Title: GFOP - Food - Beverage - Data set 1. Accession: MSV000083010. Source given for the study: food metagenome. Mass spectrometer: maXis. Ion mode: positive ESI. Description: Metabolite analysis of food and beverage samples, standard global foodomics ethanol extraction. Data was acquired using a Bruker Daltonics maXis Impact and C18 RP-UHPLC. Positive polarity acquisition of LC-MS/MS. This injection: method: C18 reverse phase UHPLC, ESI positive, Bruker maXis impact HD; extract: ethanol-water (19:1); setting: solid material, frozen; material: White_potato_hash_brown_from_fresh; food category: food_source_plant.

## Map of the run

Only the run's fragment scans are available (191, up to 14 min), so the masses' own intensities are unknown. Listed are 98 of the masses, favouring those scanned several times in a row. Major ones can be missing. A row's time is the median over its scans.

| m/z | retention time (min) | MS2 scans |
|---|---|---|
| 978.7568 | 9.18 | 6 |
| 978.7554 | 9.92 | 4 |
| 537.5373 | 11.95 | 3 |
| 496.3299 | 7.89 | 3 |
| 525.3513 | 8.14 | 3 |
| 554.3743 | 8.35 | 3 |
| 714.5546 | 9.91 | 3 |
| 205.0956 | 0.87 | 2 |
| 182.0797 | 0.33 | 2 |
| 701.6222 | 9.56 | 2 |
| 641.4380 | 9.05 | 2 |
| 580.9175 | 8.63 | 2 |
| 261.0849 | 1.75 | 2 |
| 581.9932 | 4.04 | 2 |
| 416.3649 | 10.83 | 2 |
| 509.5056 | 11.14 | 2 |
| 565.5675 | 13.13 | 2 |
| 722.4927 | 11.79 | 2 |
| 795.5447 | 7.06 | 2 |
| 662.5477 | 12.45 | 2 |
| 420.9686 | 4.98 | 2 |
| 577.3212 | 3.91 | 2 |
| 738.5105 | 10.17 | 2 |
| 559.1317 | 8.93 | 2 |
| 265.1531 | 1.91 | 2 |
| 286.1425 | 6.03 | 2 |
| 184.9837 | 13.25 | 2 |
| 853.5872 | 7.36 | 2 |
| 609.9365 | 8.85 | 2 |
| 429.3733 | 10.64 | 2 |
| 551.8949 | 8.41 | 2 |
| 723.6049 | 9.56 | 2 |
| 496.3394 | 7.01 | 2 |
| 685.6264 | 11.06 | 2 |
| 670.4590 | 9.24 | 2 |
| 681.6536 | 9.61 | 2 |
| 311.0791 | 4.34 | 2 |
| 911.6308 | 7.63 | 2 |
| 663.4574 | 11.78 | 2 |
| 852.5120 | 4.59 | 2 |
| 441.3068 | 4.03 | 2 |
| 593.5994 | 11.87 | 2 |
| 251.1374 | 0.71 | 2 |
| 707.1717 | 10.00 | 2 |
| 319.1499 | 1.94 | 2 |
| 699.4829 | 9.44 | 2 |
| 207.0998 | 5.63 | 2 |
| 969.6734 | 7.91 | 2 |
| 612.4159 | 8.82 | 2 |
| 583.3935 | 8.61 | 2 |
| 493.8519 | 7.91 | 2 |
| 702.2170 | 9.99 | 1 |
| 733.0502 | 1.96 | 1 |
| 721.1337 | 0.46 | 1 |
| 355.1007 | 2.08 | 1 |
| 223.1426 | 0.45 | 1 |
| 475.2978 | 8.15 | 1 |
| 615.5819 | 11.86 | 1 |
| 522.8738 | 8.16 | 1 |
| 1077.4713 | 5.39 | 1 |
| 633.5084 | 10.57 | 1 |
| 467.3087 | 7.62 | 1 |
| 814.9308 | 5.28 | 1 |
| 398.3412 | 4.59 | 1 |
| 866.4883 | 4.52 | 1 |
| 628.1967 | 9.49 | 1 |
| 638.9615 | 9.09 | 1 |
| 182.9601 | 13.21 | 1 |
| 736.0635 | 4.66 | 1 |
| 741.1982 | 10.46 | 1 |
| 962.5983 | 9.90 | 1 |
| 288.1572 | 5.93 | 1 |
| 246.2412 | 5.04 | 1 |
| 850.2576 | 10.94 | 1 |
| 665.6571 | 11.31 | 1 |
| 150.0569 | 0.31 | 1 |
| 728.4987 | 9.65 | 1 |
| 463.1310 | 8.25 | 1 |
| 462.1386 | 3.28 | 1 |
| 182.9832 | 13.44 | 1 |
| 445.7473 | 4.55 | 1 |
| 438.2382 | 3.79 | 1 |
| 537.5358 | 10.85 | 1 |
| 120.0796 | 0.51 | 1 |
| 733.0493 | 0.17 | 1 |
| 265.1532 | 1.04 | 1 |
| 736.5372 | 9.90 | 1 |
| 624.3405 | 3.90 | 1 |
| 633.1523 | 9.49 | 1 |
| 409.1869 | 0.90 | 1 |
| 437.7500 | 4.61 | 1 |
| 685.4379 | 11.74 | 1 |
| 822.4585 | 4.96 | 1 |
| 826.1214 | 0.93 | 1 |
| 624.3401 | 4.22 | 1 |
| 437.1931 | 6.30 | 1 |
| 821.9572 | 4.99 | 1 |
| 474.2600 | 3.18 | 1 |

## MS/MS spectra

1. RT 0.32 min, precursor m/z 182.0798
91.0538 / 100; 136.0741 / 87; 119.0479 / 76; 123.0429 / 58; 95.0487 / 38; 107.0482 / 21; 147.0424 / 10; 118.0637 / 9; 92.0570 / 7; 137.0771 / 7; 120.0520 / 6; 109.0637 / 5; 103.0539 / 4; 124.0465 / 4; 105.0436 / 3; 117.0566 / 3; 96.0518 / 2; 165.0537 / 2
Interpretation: Best structure, with high confidence: Tyrosine, NC(Cc1ccc(O)cc1)C(=O)O (C9H11NO3, [M+H]+). Class: Carboxylic acids and derivatives.
Chance of each structure for C9H11NO3 [M+H]+:
Tyrosine, NC(Cc1ccc(O)cc1)C(=O)O, p=90%
something else, p=10%
Fragment ions:
m/z 147.0424 C9H7O2+ (H2O + NH3 lost)
m/z 136.0741 C8H10NO+ tyrosine immonium
m/z 123.0429 C7H7O2+ (C2H5NO lost)
m/z 119.0479 C8H7O+ (CH5NO2 lost)
m/z 118.0637 C8H8N+ (CH2O2 + H2O lost)
m/z 109.0637 C7H9O+ (piece *Cc1ccc(O)cc1)
m/z 107.0482 C7H7O+ hydroxybenzyl
m/z 103.0539 C8H7+ (CH5NO3 lost)
m/z 95.0487 C6H7O+ (piece *c1ccc(O)cc1)
m/z 91.0538 C7H7+ benzyl/tropylium

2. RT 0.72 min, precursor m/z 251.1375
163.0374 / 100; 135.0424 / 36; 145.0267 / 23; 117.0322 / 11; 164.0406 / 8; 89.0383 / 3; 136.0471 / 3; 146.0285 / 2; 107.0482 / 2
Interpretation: [M+H]+ of C13H18N2O3, probably Caffeoyl putrescin, NCCCCNC(=O)C=Cc1ccc(O)c(O)c1. Class: Cinnamic acids and derivatives.
Chance of each structure for C13H18N2O3 [M+H]+:
Caffeoyl putrescin, NCCCCNC(=O)C=Cc1ccc(O)c(O)c1, p=88%
something else, p=12%
Fragment ions:
m/z 163.0374 C9H7O3+ caffeoyl acylium
m/z 135.0424 C8H7O2+ (piece *C=Cc1ccc(O)c(O)c1)
m/z 117.0322 C8H5O+

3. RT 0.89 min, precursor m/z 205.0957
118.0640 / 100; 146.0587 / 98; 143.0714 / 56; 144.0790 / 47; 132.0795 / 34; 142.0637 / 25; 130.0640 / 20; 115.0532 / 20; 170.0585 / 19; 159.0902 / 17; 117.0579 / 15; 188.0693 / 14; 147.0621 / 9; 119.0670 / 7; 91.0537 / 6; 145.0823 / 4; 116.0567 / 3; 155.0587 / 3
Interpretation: [M+H]+ of C11H12N2O2, probably Tryptophan, NC(Cc1c[nH]c2ccccc12)C(=O)O. Class: Indoles and derivatives.
Chance of each structure for C11H12N2O2 [M+H]+:
Tryptophan, NC(Cc1c[nH]c2ccccc12)C(=O)O, p=72%
something else, p=28%
Fragment ions:
m/z 188.0693 C11H10NO2+ (NH3 lost)
m/z 170.0585 C11H8NO+ (H2O + NH3 lost)
m/z 159.0902 C10H11N2+ tryptophan immonium
m/z 146.0587 C9H8NO+ (C2H5NO lost)
m/z 144.0790 C10H10N+ (CH3NO2 lost)
m/z 143.0714 C10H9N+•
m/z 142.0637 C10H8N+ (CH5NO2 lost)
m/z 132.0795 C9H10N+ (piece *Cc1c[nH]c2ccccc12)
m/z 130.0640 C9H8N+ indolylmethyl (quinolinium)
m/z 118.0640 C8H8N+ (piece *c1c[nH]c2ccccc12)
m/z 115.0532 C9H7+ (C2H6N2O2 lost)
m/z 91.0537 C7H7+

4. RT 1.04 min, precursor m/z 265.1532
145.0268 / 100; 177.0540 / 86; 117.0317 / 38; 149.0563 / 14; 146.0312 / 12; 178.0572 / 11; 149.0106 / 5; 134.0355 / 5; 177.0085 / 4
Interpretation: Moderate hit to Feruloylputrescine, COc1cc(C=CC(=O)NCCCCN)ccc1O; C14H20N2O3 as [M+H]+. The formula is firmer than the structure. Belongs to Phenylpropanoids and polyketides / Cinnamic acids and derivatives.
Fragment ions:
m/z 177.0540 C10H9O3+ (C4H12N2 lost)
m/z 145.0268 C9H5O2+
m/z 117.0317 C8H5O+

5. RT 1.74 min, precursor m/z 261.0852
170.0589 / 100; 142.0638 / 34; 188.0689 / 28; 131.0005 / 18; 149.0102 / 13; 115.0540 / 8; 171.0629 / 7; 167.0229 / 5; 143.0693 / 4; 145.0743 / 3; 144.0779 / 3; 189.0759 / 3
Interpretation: Tentatively O=C(O)C1Cc2c([nH]c3ccccc23)C(C(=O)O)N1 (C13H12N2O4, [M+H]+).
Chance of each structure for C13H12N2O4 [M+H]+:
O=C(O)C1Cc2c([nH]c3ccccc23)C(C(=O)O)N1, p=58%
something else, p=42%
Fragment ions:
m/z 188.0689 C11H10NO2+ (C2H3NO2 lost)
m/z 170.0589 C11H8NO+ (C2H5NO3 lost)
m/z 142.0638 C10H8N+
m/z 115.0540 C9H7+

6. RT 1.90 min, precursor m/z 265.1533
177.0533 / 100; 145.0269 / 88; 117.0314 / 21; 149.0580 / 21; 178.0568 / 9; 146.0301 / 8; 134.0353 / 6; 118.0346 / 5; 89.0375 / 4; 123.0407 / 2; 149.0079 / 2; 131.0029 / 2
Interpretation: [M+H]+ of Feruloylputrescine (C14H20N2O3); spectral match. COc1cc(C=CC(=O)NCCCCN)ccc1O Regioisomers cannot be ruled out by MS2. Class: Cinnamic acids and derivatives.
Fragment ions:
m/z 177.0533 C10H9O3+ feruloyl acylium
m/z 149.0580 C9H9O2+ (piece *C=Cc1ccc(O)c(OC)c1)
m/z 145.0269 C9H5O2+
m/z 117.0314 C8H5O+
m/z 89.0375 C7H5+

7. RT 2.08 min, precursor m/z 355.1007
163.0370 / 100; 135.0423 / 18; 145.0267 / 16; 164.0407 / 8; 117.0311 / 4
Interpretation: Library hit: Chlorogenic Acid; C16H18O9; [M+H]+; O=C(C=Cc1ccc(O)c(O)c1)OC1CC(O)(C(=O)O)CC(O)C1O. Ambiguous: Cryptochlorogenic acid (O=C(C=Cc1ccc(O)c(O)c1)OC1C(O)CC(O)(C(=O)O)CC1O) fits too. Belongs to Organooxygen compounds.
Fragment ions:
m/z 163.0370 C9H7O3+
m/z 145.0267 C9H5O2+
m/z 135.0423 C8H7O2+

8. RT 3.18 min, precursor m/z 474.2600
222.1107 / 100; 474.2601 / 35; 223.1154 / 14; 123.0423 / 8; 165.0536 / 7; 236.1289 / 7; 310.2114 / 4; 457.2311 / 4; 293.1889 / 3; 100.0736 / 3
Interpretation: [M+H]+ of C25H35N3O6, probably Di-dihydrocaffeoyl spermidine, O=C(CCc1ccc(O)c(O)c1)NCCCCNCCCNC(=O)CCc1ccc(O)c(O)c1. Class: Phenols.
Chance of each structure for C25H35N3O6 [M+H]+:
Di-dihydrocaffeoyl spermidine, O=C(CCc1ccc(O)c(O)c1)NCCCCNCCCNC(=O)CCc1ccc(O)c(O)c1, p=81%
NCCCCN(CCCNC(=O)CCc1ccc(O)c(O)c1)C(=O)CCc1ccc(O)c(O)c1, p=6%
NCCCNCCCCN(C(=O)CCc1ccc(O)c(O)c1)C(=O)CCc1ccc(O)c(O)c1, p=3%
NCCCN(CCCCNC(=O)CCc1ccc(O)c(O)c1)C(=O)CCc1ccc(O)c(O)c1, p=3%
something else, p=7%
Fragment ions:
m/z 474.2601 C25H36N3O6+ precursor
m/z 222.1107 C12H16NO3+ (piece *CCCNC(=O)CCc1ccc(O)c(O)c1)
m/z 165.0536 C9H9O3+ (piece *C(=O)CCc1ccc(O)c(O)c1)
m/z 123.0423 C7H7O2+ (piece *Cc1ccc(O)c(O)c1)

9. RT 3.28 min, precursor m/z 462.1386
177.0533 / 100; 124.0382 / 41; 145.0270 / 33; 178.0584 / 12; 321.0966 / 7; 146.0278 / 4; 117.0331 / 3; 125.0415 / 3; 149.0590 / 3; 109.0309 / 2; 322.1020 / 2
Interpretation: Ion C22H24NO10+, likely [M+H]+ of C22H23NO10; structure open. Class: Cinnamic acids and derivatives.
Chance of each structure for C22H23NO10 [M+H]+:
COc1cc(C=CC(=O)OCC2OC(OC(=O)c3cccnc3)C(O)C(O)C2O)ccc1O (in silico), p=10%
COc1cc(C=CC(=O)OCC2OC([n+]3cccc(C(=O)[O-])c3)C(O)C(O)C2O)ccc1O (in silico), p=6%
something else, p=84%
Fragment ions:
m/z 177.0533 C10H9O3+
m/z 145.0270 C9H5O2+
m/z 124.0382 C6H6NO2+

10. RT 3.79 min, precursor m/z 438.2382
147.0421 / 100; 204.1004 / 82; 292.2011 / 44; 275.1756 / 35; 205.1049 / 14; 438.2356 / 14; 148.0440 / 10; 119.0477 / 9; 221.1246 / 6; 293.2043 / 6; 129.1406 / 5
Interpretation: Level 3: C25H31N3O4 | [M+H]+ | Dicoumaroyl Spermidine or isomer | C(CCCNCCCNC(=O)C=Cc1ccc(O)cc1)NC(=O)C=Cc1ccc(O)cc1. Class: Benzenoids / Benzene and substituted derivatives.
Fragment ions:
m/z 438.2356 C25H32N3O4+ precursor
m/z 292.2011 C18H28O3+•
m/z 275.1756 C21H23+
m/z 204.1004 C12H14NO2+
m/z 147.0421 C9H7O2+
m/z 119.0477 C8H7O+

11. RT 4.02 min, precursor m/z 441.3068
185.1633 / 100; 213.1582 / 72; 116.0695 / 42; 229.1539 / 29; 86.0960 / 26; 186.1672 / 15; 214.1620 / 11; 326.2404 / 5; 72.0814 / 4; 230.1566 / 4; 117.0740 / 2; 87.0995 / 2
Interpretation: Ion C22H41N4O5+, likely [M+H]+ of C22H40N4O5; structure open.
Fragment ions:
m/z 326.2404 C17H32N3O3+
m/z 229.1539 C11H21N2O3+
m/z 213.1582 C11H21N2O2+
m/z 185.1633 C10H21N2O+
m/z 116.0695 C5H10NO2+
m/z 86.0960 C5H12N+

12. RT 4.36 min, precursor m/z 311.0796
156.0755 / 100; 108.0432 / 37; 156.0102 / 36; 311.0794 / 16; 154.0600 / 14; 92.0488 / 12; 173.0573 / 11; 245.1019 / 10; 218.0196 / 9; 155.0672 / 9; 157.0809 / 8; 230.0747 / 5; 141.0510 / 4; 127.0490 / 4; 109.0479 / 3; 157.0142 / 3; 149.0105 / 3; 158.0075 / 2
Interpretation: [M+H]+ of C12H14N4O4S, probably Sulfadimethoxine, COc1cc(NS(=O)(=O)c2ccc(N)cc2)nc(OC)n1. Class: Benzene and substituted derivatives.
Chance of each structure for C12H14N4O4S [M+H]+:
Sulfadimethoxine, COc1cc(NS(=O)(=O)c2ccc(N)cc2)nc(OC)n1, p=79%
sulphamoprine, COc1cc(OC)nc(NS(=O)(=O)c2ccc(N)cc2)n1, p=9%
Sulfadoxine, COc1ncnc(NS(=O)(=O)c2ccc(N)cc2)c1OC, p=5%
something else, p=7%
Fragment ions:
m/z 311.0794 C12H15N4O4S+ precursor
m/z 245.1019 C12H13N4O2+ (H2O2S lost)
m/z 218.0196 C6H8N3O4S+ (piece *S(=O)(=O)Nc1cc(OC)nc(OC)n1)
m/z 156.0755 C6H10N3O2+ (piece *Nc1cc(OC)nc(OC)n1)
m/z 156.0102 C6H6NO2S+ (piece *S(=O)(=O)c1ccc(N)cc1)
m/z 154.0600 C6H8N3O2+ (piece *Nc1cc(OC)nc(OC)n1)
m/z 108.0432 C6H6NO+
m/z 92.0488 C6H6N+ (piece *c1ccc(N)cc1)

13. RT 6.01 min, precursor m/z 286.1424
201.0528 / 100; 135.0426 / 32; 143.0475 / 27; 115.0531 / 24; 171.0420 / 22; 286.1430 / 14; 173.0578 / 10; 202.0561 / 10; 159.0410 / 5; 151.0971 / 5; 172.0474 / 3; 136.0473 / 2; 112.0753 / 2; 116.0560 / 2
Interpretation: Neutral formula C17H19NO3 ([M+H]+); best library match Piperine, SMILES O=C(C=CC=Cc1ccc2c(c1)OCO2)N1CCCCC1. Compound class: Alkaloids and derivatives.
Fragment ions:
m/z 286.1430 C17H20NO3+ precursor
m/z 201.0528 C12H9O3+ (piece *C(=O)C=CC=Cc1ccc2c(c1)OCO2)
m/z 173.0578 C11H9O2+ (piece *C=CC=Cc1ccc2c(c1)OCO2)
m/z 171.0420 C11H7O2+
m/z 143.0475 C10H7O+
m/z 135.0426 C8H7O2+
m/z 115.0531 C9H7+
m/z 112.0753 C6H10NO+ (piece *C(=O)N1CCCCC1)

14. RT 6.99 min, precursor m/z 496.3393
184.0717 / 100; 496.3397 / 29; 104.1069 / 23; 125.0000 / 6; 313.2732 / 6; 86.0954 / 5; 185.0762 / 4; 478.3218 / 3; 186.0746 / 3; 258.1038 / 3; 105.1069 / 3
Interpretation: Fragments are those of a lysophosphatidylcholine. Mass fits LPC 16:0, C24H50NO7P, as [M+H]+. Branching and the place of the chain on the backbone are not determined.
Fragment ions:
m/z 496.3397 C24H51NO7P+ precursor
m/z 184.0717 C5H15NO4P+
m/z 104.1069 C5H14NO+
m/z 86.0954 C5H12N+

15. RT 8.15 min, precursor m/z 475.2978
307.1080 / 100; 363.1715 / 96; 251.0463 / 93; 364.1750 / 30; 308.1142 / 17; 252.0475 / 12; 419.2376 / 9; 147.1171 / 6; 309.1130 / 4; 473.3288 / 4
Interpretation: Ion C28H44O4P+, likely [M+H]+ of C28H43O4P; structure open.

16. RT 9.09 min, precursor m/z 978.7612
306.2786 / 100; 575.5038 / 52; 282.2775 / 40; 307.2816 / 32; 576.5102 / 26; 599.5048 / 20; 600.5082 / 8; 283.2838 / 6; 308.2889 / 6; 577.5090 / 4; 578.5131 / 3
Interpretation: Ion C57H105NO9P+, likely [M+H]+ of C57H104NO9P; structure open. Class: Glycerophospholipids.
Chance of each structure for C57H104NO9P [M+H]+:
CCCCCC=CCC=CCCCCCCCC(=O)NCCOP(=O)(O)OCC(COC(=O)CCCCCCCCCCCCCCC)OC(=O)CCCCCCCC=CCC=CCCCCC, p=45%
CCCCCC=CCC=CCCCCCCCC(=O)NCCOP(=O)(O)OCC(COC(=O)CCCCCCCC=CCC=CCCCCC)OC(=O)CCCCCCCCCCCCCCC, p=25%
something else, p=30%
Fragment ions:
m/z 282.2775 C18H36NO+

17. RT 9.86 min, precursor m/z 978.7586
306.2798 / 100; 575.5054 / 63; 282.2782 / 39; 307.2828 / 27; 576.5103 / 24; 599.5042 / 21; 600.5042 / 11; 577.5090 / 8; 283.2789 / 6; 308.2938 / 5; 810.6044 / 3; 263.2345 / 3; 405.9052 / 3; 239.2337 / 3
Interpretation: Ion C57H105NO9P+, likely [M+H]+ of C57H104NO9P; structure open. Class: Glycerophospholipids.
Chance of each structure for C57H104NO9P [M+H]+:
CCCCCC=CCC=CCCCCCCCC(=O)NCCOP(=O)(O)OCC(COC(=O)CCCCCCCCCCCCCCC)OC(=O)CCCCCCCC=CCC=CCCCCC, p=45%
CCCCCC=CCC=CCCCCCCCC(=O)NCCOP(=O)(O)OCC(COC(=O)CCCCCCCC=CCC=CCCCCC)OC(=O)CCCCCCCCCCCCCCC, p=25%
something else, p=30%
Fragment ions:
m/z 600.5042 C35H71NO4P+
m/z 308.2938 C20H38NO+
m/z 282.2782 C18H36NO+

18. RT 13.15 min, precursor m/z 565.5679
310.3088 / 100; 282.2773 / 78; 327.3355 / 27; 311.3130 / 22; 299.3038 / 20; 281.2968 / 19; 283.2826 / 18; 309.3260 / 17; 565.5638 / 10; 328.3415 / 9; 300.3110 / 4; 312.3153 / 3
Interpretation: Tentatively N-[2-(hexadecanoylamino)ethyl]octadecanamide, CCCCCCCCCCCCCCCCCC(=O)NCCNC(=O)CCCCCCCCCCCCCCC or a related isomer (C36H72N2O2, [M+H]+). Class: Fatty Acyls.
Fragment ions:
m/z 565.5638 C36H73N2O2+ precursor
m/z 327.3355 C20H43N2O+
m/z 310.3088 C20H40NO+
m/z 299.3038 C18H39N2O+
m/z 282.2773 C18H36NO+

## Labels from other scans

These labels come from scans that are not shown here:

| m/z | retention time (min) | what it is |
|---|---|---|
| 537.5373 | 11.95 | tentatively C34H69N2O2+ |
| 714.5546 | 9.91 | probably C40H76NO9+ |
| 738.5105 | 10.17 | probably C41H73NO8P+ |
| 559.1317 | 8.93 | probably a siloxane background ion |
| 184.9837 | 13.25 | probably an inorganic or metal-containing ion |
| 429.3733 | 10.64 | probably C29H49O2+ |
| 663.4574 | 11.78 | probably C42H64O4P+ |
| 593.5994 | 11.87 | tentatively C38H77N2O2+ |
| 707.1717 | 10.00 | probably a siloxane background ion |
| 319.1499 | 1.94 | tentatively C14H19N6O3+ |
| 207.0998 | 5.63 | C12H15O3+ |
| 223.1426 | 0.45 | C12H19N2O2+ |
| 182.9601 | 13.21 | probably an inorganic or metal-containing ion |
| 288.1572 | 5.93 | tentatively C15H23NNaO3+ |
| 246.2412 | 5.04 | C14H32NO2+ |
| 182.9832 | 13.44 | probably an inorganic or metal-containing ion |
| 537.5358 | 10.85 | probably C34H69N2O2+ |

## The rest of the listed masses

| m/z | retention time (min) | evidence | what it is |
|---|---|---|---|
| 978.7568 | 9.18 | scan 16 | probably C57H104NO9P [M+H]+ |
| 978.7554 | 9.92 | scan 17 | probably C57H104NO9P [M+H]+ |
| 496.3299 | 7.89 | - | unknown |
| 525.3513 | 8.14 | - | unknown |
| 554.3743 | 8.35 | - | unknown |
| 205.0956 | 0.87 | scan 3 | likely Tryptophan, C11H12N2O2 [M+H]+ |
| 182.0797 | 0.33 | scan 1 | Tyrosine, C9H11NO3 [M+H]+ |
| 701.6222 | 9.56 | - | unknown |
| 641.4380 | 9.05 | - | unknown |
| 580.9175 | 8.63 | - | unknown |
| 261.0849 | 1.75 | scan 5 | tentatively O=C(O)C1Cc2c([nH]c3ccccc23)C(C(=O)O)N1, C13H12N2O4 [M+H]+ |
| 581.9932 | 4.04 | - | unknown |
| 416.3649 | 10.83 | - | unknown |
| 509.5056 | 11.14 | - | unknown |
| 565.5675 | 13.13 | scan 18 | tentatively N-[2-(hexadecanoylamino)ethyl]octadecanamide or an isomer, C36H72N2O2 [M+H]+, usually a lab contaminant |
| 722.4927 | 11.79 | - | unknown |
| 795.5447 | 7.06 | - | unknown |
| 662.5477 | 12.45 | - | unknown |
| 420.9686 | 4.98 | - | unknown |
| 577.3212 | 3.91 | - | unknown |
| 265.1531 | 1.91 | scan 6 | putatively Feruloylputrescine, C14H20N2O3 [M+H]+ |
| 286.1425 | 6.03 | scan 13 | putatively Piperine, C17H19NO3 [M+H]+ |
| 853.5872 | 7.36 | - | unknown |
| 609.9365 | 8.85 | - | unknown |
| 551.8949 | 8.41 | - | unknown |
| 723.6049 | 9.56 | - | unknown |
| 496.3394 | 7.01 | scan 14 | LPC 16:0, C24H50NO7P [M+H]+ |
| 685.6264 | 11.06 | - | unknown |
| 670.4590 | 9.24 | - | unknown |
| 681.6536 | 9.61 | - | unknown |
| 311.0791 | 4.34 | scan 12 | likely Sulfadimethoxine, C12H14N4O4S [M+H]+, often an added standard |
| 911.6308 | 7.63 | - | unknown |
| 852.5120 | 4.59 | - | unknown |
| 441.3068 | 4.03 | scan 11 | probably C22H40N4O5 [M+H]+ |
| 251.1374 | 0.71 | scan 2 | likely Caffeoyl putrescin, C13H18N2O3 [M+H]+ |
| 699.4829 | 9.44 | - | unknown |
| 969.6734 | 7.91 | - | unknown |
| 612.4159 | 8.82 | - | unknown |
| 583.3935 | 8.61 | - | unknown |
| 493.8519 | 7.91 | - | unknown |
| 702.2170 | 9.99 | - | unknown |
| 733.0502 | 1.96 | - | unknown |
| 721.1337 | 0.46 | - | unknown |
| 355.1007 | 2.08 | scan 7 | putatively Chlorogenic Acid or an isomer, C16H18O9 [M+H]+ |
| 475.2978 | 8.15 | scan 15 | probably C28H43O4P [M+H]+ |
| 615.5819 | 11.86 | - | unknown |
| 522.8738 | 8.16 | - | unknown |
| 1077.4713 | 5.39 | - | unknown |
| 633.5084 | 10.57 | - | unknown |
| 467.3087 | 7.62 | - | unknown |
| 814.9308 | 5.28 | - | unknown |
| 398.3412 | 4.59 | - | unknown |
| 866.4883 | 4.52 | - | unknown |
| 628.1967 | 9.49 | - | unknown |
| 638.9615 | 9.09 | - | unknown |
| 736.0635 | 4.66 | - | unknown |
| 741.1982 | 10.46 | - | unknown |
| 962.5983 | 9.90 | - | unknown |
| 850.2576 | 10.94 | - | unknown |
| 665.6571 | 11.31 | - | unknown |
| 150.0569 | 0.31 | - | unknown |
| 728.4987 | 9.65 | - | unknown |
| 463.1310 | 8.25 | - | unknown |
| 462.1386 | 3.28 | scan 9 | probably C22H23NO10 [M+H]+ |
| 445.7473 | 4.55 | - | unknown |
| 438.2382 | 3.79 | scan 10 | tentatively Dicoumaroyl Spermidine or an isomer, C25H31N3O4 [M+H]+ |
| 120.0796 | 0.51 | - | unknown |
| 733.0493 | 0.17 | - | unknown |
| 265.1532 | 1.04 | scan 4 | tentatively Feruloylputrescine or an isomer, C14H20N2O3 [M+H]+ |
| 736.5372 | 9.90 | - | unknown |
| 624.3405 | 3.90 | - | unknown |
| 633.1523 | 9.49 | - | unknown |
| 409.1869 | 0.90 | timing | probably [2M+H]+ of the molecule that gives 205.0956 (likely Tryptophan) |
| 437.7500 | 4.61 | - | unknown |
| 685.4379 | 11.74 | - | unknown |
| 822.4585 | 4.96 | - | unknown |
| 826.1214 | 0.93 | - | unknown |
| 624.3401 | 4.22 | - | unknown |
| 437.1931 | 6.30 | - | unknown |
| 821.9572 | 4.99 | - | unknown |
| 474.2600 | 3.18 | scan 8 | likely Di-dihydrocaffeoyl spermidine, C25H35N3O6 [M+H]+ |

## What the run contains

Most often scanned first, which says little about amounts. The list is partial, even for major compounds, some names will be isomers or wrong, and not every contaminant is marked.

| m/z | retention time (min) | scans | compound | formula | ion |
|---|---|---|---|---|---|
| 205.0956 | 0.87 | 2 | likely Tryptophan | C11H12N2O2 | [M+H]+ |
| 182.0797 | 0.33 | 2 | Tyrosine | C9H11NO3 | [M+H]+ |
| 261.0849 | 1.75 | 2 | tentatively O=C(O)C1Cc2c([nH]c3ccccc23)C(C(=O)O)N1 | C13H12N2O4 | [M+H]+ |
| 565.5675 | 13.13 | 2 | tentatively N-[2-(hexadecanoylamino)ethyl]octadecanamide or an isomer, usually a lab contaminant | C36H72N2O2 | [M+H]+ |
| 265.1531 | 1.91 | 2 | putatively Feruloylputrescine | C14H20N2O3 | [M+H]+ |
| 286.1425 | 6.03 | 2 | putatively Piperine | C17H19NO3 | [M+H]+ |
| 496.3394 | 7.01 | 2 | LPC 16:0 | C24H50NO7P | [M+H]+ |
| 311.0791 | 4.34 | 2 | likely Sulfadimethoxine, often an added standard | C12H14N4O4S | [M+H]+ |
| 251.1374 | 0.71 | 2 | likely Caffeoyl putrescin | C13H18N2O3 | [M+H]+ |
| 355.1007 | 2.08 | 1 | putatively Chlorogenic Acid or an isomer | C16H18O9 | [M+H]+ |
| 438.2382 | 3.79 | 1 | tentatively Dicoumaroyl Spermidine or an isomer | C25H31N3O4 | [M+H]+ |
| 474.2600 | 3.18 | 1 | likely Di-dihydrocaffeoyl spermidine | C25H35N3O6 | [M+H]+ |